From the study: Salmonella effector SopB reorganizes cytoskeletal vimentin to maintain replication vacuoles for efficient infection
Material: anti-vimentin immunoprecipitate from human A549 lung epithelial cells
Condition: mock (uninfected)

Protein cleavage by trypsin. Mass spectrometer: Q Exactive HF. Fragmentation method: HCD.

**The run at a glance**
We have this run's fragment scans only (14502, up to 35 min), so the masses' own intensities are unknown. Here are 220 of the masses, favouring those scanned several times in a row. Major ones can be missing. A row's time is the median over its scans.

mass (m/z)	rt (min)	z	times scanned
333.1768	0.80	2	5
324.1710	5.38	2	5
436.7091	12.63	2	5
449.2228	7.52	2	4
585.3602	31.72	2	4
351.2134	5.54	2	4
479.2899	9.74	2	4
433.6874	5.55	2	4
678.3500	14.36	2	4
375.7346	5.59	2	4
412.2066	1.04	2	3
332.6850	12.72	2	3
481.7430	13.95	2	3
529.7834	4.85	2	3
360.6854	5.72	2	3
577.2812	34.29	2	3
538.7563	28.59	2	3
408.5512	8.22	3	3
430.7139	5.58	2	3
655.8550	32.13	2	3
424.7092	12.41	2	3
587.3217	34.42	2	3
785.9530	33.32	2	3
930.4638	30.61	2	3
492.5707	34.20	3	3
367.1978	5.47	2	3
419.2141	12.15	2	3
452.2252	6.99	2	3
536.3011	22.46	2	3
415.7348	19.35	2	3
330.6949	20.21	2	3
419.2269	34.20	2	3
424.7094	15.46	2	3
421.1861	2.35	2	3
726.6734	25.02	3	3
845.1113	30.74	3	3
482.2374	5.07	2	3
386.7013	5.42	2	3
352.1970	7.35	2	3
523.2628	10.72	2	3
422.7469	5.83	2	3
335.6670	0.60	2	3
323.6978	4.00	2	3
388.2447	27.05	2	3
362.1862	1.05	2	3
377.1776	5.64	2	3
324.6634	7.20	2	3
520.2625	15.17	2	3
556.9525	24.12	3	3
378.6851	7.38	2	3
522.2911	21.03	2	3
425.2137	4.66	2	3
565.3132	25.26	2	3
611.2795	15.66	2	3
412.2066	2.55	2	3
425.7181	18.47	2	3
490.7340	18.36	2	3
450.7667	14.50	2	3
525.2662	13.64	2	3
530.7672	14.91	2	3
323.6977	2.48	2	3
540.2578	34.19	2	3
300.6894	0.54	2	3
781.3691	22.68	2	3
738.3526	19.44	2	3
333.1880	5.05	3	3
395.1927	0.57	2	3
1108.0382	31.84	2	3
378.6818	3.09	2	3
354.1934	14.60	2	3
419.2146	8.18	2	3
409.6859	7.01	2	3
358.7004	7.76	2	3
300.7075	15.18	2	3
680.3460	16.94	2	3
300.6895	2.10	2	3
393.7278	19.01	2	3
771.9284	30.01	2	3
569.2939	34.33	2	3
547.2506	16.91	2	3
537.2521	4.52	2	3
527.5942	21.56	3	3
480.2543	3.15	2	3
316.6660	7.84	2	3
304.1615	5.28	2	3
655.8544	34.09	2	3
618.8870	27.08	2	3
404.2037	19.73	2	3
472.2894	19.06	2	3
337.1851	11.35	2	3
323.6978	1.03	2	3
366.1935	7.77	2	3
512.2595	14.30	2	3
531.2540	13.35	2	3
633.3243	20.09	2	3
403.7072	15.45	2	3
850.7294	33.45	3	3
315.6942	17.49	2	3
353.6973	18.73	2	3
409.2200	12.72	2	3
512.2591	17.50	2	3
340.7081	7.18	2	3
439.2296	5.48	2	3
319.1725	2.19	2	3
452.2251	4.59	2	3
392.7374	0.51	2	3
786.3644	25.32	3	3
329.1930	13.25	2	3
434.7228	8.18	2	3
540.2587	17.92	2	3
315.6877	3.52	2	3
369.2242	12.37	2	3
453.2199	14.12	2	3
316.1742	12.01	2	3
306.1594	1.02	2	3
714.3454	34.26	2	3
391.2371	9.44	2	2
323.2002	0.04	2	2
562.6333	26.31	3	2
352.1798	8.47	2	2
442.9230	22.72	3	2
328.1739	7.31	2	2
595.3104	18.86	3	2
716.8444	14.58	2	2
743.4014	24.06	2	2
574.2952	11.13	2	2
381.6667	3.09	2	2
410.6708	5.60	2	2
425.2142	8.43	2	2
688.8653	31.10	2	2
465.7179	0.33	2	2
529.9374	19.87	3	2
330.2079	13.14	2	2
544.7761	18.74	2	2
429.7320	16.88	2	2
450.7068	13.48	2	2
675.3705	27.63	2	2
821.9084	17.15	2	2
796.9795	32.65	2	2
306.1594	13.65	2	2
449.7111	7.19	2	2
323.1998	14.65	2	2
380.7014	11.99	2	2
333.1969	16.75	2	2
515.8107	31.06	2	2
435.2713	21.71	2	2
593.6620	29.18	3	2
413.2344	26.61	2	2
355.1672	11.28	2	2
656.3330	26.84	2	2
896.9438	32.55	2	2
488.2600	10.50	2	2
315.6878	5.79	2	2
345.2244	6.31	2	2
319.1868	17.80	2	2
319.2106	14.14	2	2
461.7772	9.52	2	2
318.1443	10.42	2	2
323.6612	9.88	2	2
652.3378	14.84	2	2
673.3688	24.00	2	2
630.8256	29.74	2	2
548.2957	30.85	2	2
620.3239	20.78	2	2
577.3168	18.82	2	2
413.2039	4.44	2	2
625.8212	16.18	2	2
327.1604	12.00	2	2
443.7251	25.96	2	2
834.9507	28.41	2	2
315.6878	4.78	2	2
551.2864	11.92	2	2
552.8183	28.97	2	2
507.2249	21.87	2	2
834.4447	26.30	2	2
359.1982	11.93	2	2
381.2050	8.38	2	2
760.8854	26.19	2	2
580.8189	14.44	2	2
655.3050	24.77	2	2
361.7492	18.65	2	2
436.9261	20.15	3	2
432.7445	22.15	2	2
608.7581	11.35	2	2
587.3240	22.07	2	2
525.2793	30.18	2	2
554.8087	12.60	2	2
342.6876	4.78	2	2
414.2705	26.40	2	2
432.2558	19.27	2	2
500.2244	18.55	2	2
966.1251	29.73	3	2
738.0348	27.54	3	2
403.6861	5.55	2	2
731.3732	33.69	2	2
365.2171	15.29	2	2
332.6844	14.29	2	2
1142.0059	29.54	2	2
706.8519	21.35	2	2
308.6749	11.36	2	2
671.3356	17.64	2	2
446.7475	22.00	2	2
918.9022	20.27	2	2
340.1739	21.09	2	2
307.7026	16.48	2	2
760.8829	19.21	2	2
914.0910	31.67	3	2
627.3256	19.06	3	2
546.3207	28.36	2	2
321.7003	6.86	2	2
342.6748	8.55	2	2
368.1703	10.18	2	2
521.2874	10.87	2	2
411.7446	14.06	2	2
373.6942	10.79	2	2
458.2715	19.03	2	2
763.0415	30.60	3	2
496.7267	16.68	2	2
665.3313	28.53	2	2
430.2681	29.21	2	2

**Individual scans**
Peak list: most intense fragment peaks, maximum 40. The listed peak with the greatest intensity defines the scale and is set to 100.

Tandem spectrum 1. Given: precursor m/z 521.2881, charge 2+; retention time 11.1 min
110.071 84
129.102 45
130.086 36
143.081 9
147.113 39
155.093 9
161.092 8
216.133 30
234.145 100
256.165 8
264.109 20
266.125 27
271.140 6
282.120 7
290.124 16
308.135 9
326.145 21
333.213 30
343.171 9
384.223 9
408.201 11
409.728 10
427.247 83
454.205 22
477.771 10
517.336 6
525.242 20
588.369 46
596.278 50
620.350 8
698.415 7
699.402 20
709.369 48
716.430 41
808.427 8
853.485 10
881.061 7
Likeliest peptide: STHQAAIVSK (prob. 0.99)
Protein: Caldesmon (CALD1, Q05682)
Peak assignments: H immonium 110.071, y1-H2O 129.102, y1-NH3 130.086, internal AA 143.081, y1 147.113, a2 161.092, y2-H2O 216.133, y2 234.145, internal AAI 256.165, internal HQ 266.125, internal QAA 271.140, b3-H2O 308.135, b3 326.145, y3 333.213, internal QAAI 384.223, internal HQAA 408.201, y8^2 427.247, b4 454.205, y9^2 477.771, y5 517.336, b5 525.242, y6 588.369, b6 596.278, y7-H2O 698.415, y7-NH3 699.402, b7 709.369, y7 716.430, b8 808.427, y8 853.485

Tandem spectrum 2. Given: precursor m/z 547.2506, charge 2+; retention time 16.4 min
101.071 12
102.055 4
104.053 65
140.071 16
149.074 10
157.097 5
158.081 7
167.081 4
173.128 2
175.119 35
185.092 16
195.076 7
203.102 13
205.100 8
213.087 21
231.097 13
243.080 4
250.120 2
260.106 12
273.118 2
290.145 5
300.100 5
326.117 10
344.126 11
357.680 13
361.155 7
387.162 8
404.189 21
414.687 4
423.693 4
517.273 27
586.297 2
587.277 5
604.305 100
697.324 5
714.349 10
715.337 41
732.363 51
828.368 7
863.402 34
Likeliest peptide: ETMQSLNDR (prob. 0.99)
Protein: Keratin, type I cytoskeletal 18 (KRT18, P05783) (or a close relative)
Peak assignments: Q immonium 101.071, a1 102.055, M immonium 104.053, y1 175.119, a2 203.102, b2-H2O 213.087, b2 231.097, internal MQ 260.106, y2-NH3 273.118, y2 290.145, b3-H2O 344.126, y6-H2O^2 357.680, internal TMQ 361.155, y3-NH3 387.162, y3 404.189, y7-NH3^2 423.693, y4 517.273, y5-H2O 586.297, y5-NH3 587.277, y5 604.305, y6-H2O 714.349, y6-NH3 715.337, y6 732.363, y7 863.402

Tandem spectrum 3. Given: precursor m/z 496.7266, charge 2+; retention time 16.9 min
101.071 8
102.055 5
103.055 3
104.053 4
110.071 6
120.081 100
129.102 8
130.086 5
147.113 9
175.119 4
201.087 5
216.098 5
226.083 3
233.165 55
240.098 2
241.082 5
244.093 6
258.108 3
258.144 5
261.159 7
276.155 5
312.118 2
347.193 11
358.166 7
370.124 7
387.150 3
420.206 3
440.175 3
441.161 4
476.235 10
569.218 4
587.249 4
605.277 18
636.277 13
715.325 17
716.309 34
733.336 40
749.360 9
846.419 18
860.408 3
Likeliest peptide: NEISEMNR (prob. 0.90)
Protein: Keratin, type II cytoskeletal 7 (KRT7, P08729) (or a close relative)
Peak assignments: E immonium 102.055, M immonium 104.053, y1 175.119, a2 216.098, b2-H2O 226.083, b2 244.093, y3 420.206, y5 636.277, y6 749.360

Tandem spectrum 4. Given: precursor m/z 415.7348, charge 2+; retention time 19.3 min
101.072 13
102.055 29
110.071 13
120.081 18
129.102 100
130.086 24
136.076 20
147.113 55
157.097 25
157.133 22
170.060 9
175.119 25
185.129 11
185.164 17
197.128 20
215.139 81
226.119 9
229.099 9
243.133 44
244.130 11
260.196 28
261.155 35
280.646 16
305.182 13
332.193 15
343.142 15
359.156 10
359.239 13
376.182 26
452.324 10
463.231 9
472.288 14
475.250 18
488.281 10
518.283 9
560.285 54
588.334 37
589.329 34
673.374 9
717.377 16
Likeliest peptide: LELVDNK (prob. 0.99)
Protein: Serine/threonine-protein kinase PRP4 homolog (PRP4K, Q13523)
Peak assignments: E immonium 102.055, y1-H2O 129.102, y1-NH3 130.086, y1 147.113, a2 215.139, b2 243.133, y2-NH3 244.130, y2 261.155, y3-NH3 359.156, y3 376.182, y4 475.250, y5 588.334, y6 717.377

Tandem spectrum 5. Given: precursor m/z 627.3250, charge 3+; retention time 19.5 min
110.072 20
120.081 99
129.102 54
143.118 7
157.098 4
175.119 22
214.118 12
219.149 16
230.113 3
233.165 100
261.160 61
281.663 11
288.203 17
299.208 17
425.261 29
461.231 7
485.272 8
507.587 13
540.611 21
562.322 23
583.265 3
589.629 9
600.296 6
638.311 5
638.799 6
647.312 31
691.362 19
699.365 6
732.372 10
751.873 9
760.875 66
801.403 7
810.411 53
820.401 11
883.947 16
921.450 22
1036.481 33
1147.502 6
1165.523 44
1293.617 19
Likeliest peptide: IFVGGIKEDTEEHHLR (prob. 0.50); or LFVGGIKEDTEEHHLR (prob. 0.50)
Leucine and isoleucine cannot be told apart here.
Protein: Heterogeneous nuclear ribonucleoproteins A2/B1 (HNRNPA2B1, P22626) (or a close relative)
Peak assignments, taking the likeliest candidate: H immonium 110.072, F immonium 120.081, internal VG-CO 129.102, internal VG 157.098, y1 175.119, internal VGG 214.118, a2 233.165, b2 261.160, y4^2 281.663, y2 288.203, internal GIK 299.208, y3 425.261, y7^2 461.231, y13^3 507.587, y14^3 540.611, y4 562.322, y9^2 583.265, y15^3 589.629, y10-H2O^2 638.311, y10-NH3^2 638.799, y10^2 647.312, y5 691.362, y12^2 732.372, y13-H2O^2 751.873, y13^2 760.875, y14-H2O^2 801.403, y14^2 810.411, y6 820.401, y15^2 883.947, y7 921.450, y8 1036.481, y9-H2O 1147.502, y9 1165.523, y10 1293.617

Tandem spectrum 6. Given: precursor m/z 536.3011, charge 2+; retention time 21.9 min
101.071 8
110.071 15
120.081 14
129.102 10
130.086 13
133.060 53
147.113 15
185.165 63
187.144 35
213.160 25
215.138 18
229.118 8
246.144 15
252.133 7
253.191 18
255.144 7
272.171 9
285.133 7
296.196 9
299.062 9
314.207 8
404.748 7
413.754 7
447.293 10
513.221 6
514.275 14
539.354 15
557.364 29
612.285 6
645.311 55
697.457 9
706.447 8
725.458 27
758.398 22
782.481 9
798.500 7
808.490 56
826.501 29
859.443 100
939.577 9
Likeliest peptide: VITIMQNPR (prob. 0.99)
Protein: Small ribosomal subunit protein uS13 (RPS18, P62269)
Peak assignments: Q immonium 101.071, a2 185.165, b2 213.160, y2-NH3 255.144, y2 272.171, b3-H2O 296.196, b3 314.207, y4 514.275, y5 645.311, y6 758.398, y7 859.443

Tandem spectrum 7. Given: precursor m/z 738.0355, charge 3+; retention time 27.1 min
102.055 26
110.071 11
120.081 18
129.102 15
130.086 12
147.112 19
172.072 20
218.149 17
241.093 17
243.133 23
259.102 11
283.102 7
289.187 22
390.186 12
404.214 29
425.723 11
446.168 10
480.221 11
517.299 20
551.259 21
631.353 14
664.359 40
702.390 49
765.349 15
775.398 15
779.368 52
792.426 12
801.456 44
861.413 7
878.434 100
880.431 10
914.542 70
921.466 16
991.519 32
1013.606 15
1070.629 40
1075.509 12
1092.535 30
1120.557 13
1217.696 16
Likeliest peptide: LGEHNIDVLEGNEQFIN(+0.98)AAK (prob. 0.99)
Protein: Trypsin (P00761, Sus scrofa), a common contaminant
Peak assignments: E immonium 102.055, H immonium 110.071, F immonium 120.081, y1-H2O 129.102, y1-NH3 130.086, y1 147.112, internal GN 172.072, y2 218.149, internal LE 243.133, y3 289.187, b7^2 390.186, y4 404.214, internal HNID 480.221, y5 517.299, b5 551.259, y6 664.359, y7-NH3 775.398, b7 779.368, y7 792.426, b8-NH3 861.413, b8 878.434, y8 921.466, b9 991.519, y10-NH3 1075.509, y10 1092.535, b10 1120.557

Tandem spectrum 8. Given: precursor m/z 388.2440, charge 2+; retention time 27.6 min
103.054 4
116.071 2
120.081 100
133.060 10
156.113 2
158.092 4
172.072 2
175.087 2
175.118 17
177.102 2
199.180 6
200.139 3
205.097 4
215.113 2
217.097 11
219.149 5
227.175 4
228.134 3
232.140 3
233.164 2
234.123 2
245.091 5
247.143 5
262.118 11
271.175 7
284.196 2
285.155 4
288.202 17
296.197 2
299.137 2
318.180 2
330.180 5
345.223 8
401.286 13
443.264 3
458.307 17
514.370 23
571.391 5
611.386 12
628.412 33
Likeliest peptide: FGILIGR (prob. 0.99)
Protein: Proline-, glutamic acid- and leucine-rich protein 1 (PELP1, Q8IZL8)
Peak assignments: F immonium 120.081, y1-NH3 158.092, y1 175.118, a2 177.102, internal IL-CO 199.180, b2 205.097, y2-NH3 215.113, internal IL 227.175, y2 232.140, internal GIL 284.196, b3 318.180, y3 345.223, y4 458.307, y5 571.391, y6-NH3 611.386, y6 628.412

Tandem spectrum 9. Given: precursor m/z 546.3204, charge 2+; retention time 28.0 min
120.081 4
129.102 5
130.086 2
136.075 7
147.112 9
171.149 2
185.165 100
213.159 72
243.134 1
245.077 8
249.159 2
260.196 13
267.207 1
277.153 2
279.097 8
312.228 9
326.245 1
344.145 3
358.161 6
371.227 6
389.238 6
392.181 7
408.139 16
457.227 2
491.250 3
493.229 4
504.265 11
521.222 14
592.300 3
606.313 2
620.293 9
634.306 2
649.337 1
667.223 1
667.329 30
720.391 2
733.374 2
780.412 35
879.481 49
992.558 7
Likeliest peptide: VLVLYDEIK (prob. 0.70); or VLVLYDELK (prob. 0.30)
Leucine and isoleucine cannot be told apart here.
Protein: ADP/ATP translocase 2 (SLC25A5, P05141) (or a close relative)
Peak assignments, taking the likeliest candidate: y1-H2O 129.102, y1-NH3 130.086, Y immonium 136.075, y1 147.112, a2 185.165, b2 213.159, internal EI 243.134, internal DE 245.077, internal LY-CO 249.159, y2 260.196, internal LY 277.153, internal YD 279.097, b3 312.228, internal LVL 326.245, internal DEI 358.161, y3-H2O 371.227, y3 389.238, internal LYD 392.181, internal YDE 408.139, internal VLYD 491.250, y4 504.265, internal LYDE 521.222, y5 667.329, y6 780.412, y7 879.481, y8 992.558

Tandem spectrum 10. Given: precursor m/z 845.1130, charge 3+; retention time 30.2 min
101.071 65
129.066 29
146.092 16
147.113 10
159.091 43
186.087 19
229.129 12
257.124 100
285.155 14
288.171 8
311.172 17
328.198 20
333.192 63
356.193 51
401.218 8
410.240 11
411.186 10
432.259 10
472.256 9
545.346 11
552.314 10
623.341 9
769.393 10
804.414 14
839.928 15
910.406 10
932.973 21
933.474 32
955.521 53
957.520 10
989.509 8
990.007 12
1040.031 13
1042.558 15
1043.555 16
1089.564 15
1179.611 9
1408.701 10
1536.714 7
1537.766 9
Likeliest peptide: AGQVVTIWAAGAGATHSPPTDLVWK (prob. 0.99)
Protein: Prelamin-A/C (LMNA, P02545)
Peak assignments: a2 101.071, b2 129.066, y1 147.113, W immonium 159.091, internal GQ 186.087, a3 229.129, b3 257.124, internal GQV 285.155, a4 328.198, y2 333.192, b4 356.193, internal TIW 401.218, internal PPTD 411.186, y3 432.259, internal TIWA 472.256, y4 545.346, internal PPTDLV 623.341, y16^2 804.414, y17^2 839.928, y18^2 932.973, y18^2 M+1 933.474, y8 955.521, y19^2 989.509, y19^2 M+1 990.007, y20^2 1040.031, y9 1042.558, y9 M+1 1043.555, y21^2 1089.564, y10 1179.611, y13 1408.701

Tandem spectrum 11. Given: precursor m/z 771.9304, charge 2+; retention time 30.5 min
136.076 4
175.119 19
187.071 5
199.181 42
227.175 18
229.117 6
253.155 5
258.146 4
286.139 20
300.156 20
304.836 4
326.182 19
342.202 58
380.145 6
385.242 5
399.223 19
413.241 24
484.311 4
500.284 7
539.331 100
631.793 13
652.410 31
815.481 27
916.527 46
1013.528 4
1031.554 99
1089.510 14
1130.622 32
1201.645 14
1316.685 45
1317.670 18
Likeliest peptide: LLDAVDTYIPVPAR (prob. 0.99)
Protein: Elongation factor Tu, mitochondrial (TUFM, P49411)
Peak assignments: Y immonium 136.076, y1 175.119, internal DA 187.071, a2 199.181, b2 227.175, internal LD 229.117, internal DAV 286.139, internal LDA 300.156, y3-NH3 326.182, b3 342.202, internal DTY 380.145, a4 385.242, internal LDAV 399.223, b4 413.241, y5 539.331, y6 652.410, y7 815.481, y8 916.527, y9 1031.554, y10 1130.622, y12 1316.685

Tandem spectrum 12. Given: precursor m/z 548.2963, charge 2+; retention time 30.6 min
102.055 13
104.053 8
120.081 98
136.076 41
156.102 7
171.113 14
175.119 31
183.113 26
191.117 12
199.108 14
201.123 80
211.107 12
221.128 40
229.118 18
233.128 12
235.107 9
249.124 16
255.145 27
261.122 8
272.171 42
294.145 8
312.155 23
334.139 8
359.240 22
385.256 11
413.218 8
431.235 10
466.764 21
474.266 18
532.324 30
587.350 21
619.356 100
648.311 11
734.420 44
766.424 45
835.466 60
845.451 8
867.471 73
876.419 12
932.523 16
Likeliest peptide: EVTFSFIPR (prob. 0.99)
Protein: Nucleolar pre-ribosomal-associated protein 1 (URB1, O60287)
Peak assignments: a1 102.055, F immonium 120.081, y1 175.119, a2 201.123, b2-H2O 211.107, internal TF-CO 221.128, b2 229.118, internal FS 235.107, internal TF 249.124, y2-NH3 255.145, y2 272.171, b3-H2O 312.155, y3 385.256, y4 532.324, y5 619.356, y6 766.424, y7 867.471

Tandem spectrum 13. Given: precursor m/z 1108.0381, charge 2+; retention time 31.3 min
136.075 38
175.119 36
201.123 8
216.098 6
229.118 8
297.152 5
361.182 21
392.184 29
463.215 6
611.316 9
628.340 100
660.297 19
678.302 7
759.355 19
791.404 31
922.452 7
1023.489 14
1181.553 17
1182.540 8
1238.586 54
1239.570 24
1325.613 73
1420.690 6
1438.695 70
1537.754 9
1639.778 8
Likeliest peptide: DLYANTVLSGGTTMYPGIADR (prob. 0.99)
Protein: Actin, cytoplasmic 1 (ACTB, P60709) (or a close relative)
Peak assignments: Y immonium 136.075, y1 175.119, a2 201.123, internal NT 216.098, b2 229.118, y3 361.182, b3 392.184, b4 463.215, y6-NH3 611.316, y6 628.340, b6-H2O 660.297, b6 678.302, b7-H2O 759.355, y7 791.404, y8 922.452, y9 1023.489, y11 1181.553, y12 1238.586, y13 1325.613, y14-H2O 1420.690, y14 1438.695, y15 1537.754

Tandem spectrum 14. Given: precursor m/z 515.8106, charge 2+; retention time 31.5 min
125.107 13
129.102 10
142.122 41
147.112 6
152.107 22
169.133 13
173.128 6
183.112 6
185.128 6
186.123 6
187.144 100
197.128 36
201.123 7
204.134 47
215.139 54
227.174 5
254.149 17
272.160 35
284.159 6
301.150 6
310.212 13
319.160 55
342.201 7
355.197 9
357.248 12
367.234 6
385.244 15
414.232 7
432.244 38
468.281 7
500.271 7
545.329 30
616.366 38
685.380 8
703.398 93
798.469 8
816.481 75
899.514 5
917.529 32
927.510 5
Likeliest peptide: LTLSALLDGK (prob. 0.65); or LTLSALIDGK (prob. 0.30)
Leucine and isoleucine cannot be told apart here.
Protein: Non-selective voltage-gated ion channel VDAC1 (VDAC1, P21796) (or a close relative)
Peak assignments, taking the likeliest candidate: y1-H2O 129.102, y1 147.112, internal LS-CO 173.128, internal LS-H2O 183.112, internal AL 185.128, y2-H2O 186.123, a2 187.144, b2-H2O 197.128, internal LS 201.123, y2 204.134, b2 215.139, internal LL 227.174, internal LSA-H2O 254.149, internal LSA 272.160, y3-H2O 301.150, b3-H2O 310.212, y3 319.160, internal LLD 342.201, internal LSAL 385.244, y4-H2O 414.232, y4 432.244, b5-H2O 468.281, y5 545.329, y6 616.366, y7-H2O 685.380, y7 703.398, y8-H2O 798.469, y8 816.481, y9-H2O 899.514, y9 917.529

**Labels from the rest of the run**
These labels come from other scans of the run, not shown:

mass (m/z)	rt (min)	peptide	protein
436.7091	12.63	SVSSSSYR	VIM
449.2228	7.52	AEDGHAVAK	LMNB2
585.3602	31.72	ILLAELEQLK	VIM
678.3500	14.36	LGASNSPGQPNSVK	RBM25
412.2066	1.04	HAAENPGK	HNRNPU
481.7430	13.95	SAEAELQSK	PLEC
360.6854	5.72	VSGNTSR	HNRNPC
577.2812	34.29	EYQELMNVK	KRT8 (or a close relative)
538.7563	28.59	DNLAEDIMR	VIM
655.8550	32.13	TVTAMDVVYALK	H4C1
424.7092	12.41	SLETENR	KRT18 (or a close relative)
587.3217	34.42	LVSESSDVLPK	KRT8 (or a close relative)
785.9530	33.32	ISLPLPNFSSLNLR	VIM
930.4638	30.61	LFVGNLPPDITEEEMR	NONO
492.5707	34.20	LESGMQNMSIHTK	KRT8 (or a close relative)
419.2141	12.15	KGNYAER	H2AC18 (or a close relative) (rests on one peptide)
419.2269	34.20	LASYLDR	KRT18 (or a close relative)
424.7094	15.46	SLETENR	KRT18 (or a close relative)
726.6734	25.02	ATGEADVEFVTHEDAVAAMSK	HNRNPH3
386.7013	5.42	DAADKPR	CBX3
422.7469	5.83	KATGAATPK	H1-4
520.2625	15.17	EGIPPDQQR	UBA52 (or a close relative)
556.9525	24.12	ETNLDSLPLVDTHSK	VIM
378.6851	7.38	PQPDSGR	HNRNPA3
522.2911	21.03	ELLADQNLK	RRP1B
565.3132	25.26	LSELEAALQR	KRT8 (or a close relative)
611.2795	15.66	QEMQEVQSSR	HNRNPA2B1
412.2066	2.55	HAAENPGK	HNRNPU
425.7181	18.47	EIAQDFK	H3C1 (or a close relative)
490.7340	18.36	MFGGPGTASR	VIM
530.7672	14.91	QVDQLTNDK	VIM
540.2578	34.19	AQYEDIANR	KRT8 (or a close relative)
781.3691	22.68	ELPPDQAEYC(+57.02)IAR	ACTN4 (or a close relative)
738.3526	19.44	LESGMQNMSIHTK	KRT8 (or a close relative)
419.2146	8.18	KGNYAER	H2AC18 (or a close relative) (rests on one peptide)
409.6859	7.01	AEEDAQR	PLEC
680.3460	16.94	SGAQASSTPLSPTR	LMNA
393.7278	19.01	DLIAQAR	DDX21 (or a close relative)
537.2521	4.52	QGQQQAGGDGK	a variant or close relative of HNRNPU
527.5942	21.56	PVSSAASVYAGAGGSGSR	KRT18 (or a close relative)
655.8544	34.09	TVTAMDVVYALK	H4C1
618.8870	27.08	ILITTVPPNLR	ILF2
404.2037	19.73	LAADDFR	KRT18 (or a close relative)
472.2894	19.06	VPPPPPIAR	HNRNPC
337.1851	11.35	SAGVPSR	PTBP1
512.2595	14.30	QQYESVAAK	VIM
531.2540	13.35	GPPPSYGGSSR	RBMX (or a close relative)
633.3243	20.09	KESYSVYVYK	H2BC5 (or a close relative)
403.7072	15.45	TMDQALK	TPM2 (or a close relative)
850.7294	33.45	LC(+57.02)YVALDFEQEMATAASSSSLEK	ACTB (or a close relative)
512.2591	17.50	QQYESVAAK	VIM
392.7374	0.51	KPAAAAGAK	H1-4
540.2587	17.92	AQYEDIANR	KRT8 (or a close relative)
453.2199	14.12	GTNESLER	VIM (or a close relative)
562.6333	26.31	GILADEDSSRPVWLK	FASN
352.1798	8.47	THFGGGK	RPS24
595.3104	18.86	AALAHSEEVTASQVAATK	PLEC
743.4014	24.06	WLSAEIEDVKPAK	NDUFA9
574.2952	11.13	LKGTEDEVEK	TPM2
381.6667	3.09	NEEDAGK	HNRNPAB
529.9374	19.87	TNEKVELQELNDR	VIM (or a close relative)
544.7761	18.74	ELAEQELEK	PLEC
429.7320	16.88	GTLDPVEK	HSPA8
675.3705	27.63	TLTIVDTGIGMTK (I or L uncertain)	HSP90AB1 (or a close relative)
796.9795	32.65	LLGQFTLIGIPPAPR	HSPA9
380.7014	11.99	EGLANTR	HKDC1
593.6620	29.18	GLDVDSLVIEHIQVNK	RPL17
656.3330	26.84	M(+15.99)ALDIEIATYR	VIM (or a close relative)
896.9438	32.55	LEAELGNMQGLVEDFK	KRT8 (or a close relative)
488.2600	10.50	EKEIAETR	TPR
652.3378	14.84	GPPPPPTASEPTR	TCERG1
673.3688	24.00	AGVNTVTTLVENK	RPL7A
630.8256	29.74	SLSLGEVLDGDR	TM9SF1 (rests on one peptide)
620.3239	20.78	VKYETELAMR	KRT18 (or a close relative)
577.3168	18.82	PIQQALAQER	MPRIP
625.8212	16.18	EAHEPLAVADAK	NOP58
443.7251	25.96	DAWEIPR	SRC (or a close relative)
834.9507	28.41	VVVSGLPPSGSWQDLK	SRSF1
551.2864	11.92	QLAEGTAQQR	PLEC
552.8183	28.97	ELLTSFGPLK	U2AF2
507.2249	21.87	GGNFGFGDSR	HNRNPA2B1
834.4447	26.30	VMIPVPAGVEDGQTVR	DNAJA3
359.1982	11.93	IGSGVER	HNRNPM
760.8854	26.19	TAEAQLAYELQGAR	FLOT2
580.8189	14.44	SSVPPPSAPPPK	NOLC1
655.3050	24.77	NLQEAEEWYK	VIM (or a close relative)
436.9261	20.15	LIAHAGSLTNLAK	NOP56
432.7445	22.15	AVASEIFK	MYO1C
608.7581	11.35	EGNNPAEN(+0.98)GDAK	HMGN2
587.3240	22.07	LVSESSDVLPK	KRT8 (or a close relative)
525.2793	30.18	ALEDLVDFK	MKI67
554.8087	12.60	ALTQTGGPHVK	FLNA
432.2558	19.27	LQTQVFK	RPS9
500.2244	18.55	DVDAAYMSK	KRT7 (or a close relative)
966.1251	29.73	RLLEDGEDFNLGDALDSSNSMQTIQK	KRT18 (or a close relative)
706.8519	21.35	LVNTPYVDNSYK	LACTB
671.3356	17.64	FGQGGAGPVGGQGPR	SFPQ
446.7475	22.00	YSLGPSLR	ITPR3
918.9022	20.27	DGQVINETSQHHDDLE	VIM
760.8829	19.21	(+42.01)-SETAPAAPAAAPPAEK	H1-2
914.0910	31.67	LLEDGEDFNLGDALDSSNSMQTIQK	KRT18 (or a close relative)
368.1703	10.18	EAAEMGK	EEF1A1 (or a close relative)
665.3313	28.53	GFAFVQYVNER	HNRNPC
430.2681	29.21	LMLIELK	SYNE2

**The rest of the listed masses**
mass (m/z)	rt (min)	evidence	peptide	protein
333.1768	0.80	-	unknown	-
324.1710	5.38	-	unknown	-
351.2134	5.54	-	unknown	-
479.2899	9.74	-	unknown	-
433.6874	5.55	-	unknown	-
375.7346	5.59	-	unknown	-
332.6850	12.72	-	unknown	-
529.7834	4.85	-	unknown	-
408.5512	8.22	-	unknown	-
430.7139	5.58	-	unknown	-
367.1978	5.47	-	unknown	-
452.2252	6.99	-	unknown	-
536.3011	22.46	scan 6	VITIMQNPR	RPS18
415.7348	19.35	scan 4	LELVDNK	PRP4K
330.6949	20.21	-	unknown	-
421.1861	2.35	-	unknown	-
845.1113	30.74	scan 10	AGQVVTIWAAGAGATHSPPTDLVWK	LMNA
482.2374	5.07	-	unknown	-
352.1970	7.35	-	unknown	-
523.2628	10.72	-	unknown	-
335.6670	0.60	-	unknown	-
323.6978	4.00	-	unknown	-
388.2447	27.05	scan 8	FGILIGR	PELP1
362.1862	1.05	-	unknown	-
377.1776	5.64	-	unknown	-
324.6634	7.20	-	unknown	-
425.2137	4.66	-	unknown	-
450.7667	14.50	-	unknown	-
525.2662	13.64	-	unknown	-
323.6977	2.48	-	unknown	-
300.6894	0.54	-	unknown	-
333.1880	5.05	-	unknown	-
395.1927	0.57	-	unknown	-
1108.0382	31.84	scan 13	DLYANTVLSGGTTMYPGIADR	ACTB (or a close relative)
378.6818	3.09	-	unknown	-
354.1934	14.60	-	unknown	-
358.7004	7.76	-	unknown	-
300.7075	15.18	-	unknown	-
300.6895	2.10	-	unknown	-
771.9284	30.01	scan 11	LLDAVDTYIPVPAR	TUFM
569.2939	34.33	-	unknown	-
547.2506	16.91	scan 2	ETMQSLNDR	KRT18 (or a close relative)
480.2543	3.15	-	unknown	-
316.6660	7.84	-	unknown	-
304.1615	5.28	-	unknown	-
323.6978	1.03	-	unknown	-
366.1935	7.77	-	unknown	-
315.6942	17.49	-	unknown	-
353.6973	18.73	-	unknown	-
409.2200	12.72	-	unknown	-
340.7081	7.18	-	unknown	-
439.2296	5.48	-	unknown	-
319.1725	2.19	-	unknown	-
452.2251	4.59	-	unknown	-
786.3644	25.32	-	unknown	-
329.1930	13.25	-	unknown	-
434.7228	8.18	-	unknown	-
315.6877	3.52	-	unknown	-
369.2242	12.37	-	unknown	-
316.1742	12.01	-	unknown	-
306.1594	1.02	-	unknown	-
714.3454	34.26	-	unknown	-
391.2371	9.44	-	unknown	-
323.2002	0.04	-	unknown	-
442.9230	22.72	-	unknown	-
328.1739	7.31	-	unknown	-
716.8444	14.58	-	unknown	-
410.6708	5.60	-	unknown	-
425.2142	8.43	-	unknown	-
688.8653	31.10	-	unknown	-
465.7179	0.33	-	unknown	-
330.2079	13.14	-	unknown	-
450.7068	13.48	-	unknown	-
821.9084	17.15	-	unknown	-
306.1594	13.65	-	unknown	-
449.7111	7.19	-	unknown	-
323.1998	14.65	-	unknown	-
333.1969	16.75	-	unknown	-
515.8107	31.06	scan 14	LTLSALLDGK (I or L uncertain)	VDAC1 (or a close relative)
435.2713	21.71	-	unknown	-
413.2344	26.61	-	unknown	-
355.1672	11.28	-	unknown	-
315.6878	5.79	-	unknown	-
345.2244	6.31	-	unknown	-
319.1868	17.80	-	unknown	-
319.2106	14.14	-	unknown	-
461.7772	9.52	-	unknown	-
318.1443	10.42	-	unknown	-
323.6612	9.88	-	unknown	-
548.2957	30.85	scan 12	EVTFSFIPR	URB1
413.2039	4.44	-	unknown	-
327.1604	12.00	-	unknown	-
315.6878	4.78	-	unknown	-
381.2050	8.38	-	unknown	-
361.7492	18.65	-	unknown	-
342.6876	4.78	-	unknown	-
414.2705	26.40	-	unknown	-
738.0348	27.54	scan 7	LGEHNIDVLEGNEQFIN(+0.98)AAK	Trypsin (P00761) of Sus scrofa, a contaminant
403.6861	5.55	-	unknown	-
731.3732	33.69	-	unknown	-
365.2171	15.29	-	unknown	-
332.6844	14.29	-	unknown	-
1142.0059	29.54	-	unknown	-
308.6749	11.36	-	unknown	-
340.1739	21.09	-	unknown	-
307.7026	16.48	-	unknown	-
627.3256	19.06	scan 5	IFVGGIKEDTEEHHLR (I or L uncertain)	HNRNPA2B1 (or a close relative)
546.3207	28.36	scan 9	VLVLYDEIK (I or L uncertain)	SLC25A5 (or a close relative)
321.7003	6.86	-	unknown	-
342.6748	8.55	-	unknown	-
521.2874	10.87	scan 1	STHQAAIVSK	CALD1
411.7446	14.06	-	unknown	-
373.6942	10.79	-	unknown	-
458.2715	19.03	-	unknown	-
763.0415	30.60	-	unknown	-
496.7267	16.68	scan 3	NEISEMNR	KRT7 (or a close relative)

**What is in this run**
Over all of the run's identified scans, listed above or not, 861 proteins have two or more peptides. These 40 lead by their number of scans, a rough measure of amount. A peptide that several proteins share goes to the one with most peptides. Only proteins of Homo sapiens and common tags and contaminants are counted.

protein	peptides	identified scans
Plectin (PLEC, Q15149)	270	347
Vimentin (VIM, P08670)	51	246
Actin, cytoplasmic 1 (ACTB, P60709)	32	180
Keratin, type I cytoskeletal 18 (KRT18, P05783)	42	138
Filamin-A (FLNA, P21333)	100	133
Myosin-9 (MYH9, P35579)	92	116
Keratin, type II cytoskeletal 8 (KRT8, P05787)	38	114
Histone H4 (H4C1, P62805)	12	104
Alpha-actinin-4 (ACTN4, O43707)	58	93
Histone H2B type 3-B (H2BC26, Q8N257) (or a close relative)	10	80
Spectrin alpha chain, non-erythrocytic 1 (SPTAN1, Q13813)	70	76
Spectrin beta chain, non-erythrocytic 1 (SPTBN1, Q01082)	68	76
Prelamin-A/C (LMNA, P02545)	44	66
Histone H2A type 1-D (H2AC7, P20671) (or a close relative)	5	54
Filamin-B (FLNB, O75369)	43	50
U5 small nuclear ribonucleoprotein 200 kDa helicase (SNRNP200, O75643)	47	49
Heterogeneous nuclear ribonucleoprotein U (HNRNPU, Q00839)	27	49
Heterogeneous nuclear ribonucleoprotein M (HNRNPM, P52272)	42	47
MICOS complex subunit MIC60 (IMMT, Q16891)	39	47
Alpha-actinin-1 (ACTN1, P12814)	34	47
DNA topoisomerase 2-alpha (TOP2A, P11388)	42	46
Heterogeneous nuclear ribonucleoproteins A2/B1 (HNRNPA2B1, P22626)	23	45
Tropomyosin alpha-1 chain (TPM1, P09493)	19	45
Pre-mRNA-processing-splicing factor 8 (PRPF8, Q6P2Q9)	39	43
Keratin, type II cytoskeletal 7 (KRT7, P08729)	27	43
DNA-dependent protein kinase catalytic subunit (PRKDC, P78527)	41	42
Histone H1.4 (H1-4, P10412)	12	39
Nuclear mitotic apparatus protein 1 (NUMA1, Q14980)	36	38
Kinectin (KTN1, Q86UP2)	32	37
Matrin-3 (MATR3, P43243)	27	36
Ribosome-binding protein 1 (RRBP1, Q9P2E9)	27	35
Heterogeneous nuclear ribonucleoproteins C1/C2 (HNRNPC, P07910)	16	35
E3 SUMO-protein ligase RanBP2 (RANBP2, P49792)	31	33
ATP-dependent RNA helicase A (DHX9, Q08211)	27	32
Heat shock cognate 71 kDa protein (HSPA8, P11142)	28	31
Lamin-B1 (LMNB1, P20700)	26	31
Nucleolar RNA helicase 2 (DDX21, Q9NR30)	25	31
Myosin phosphatase Rho-interacting protein (MPRIP, Q6WCQ1)	26	30
Myb-binding protein 1A (MYBBP1A, Q9BQG0)	25	30
Proliferation marker protein Ki-67 (MKI67, P46013)	28	29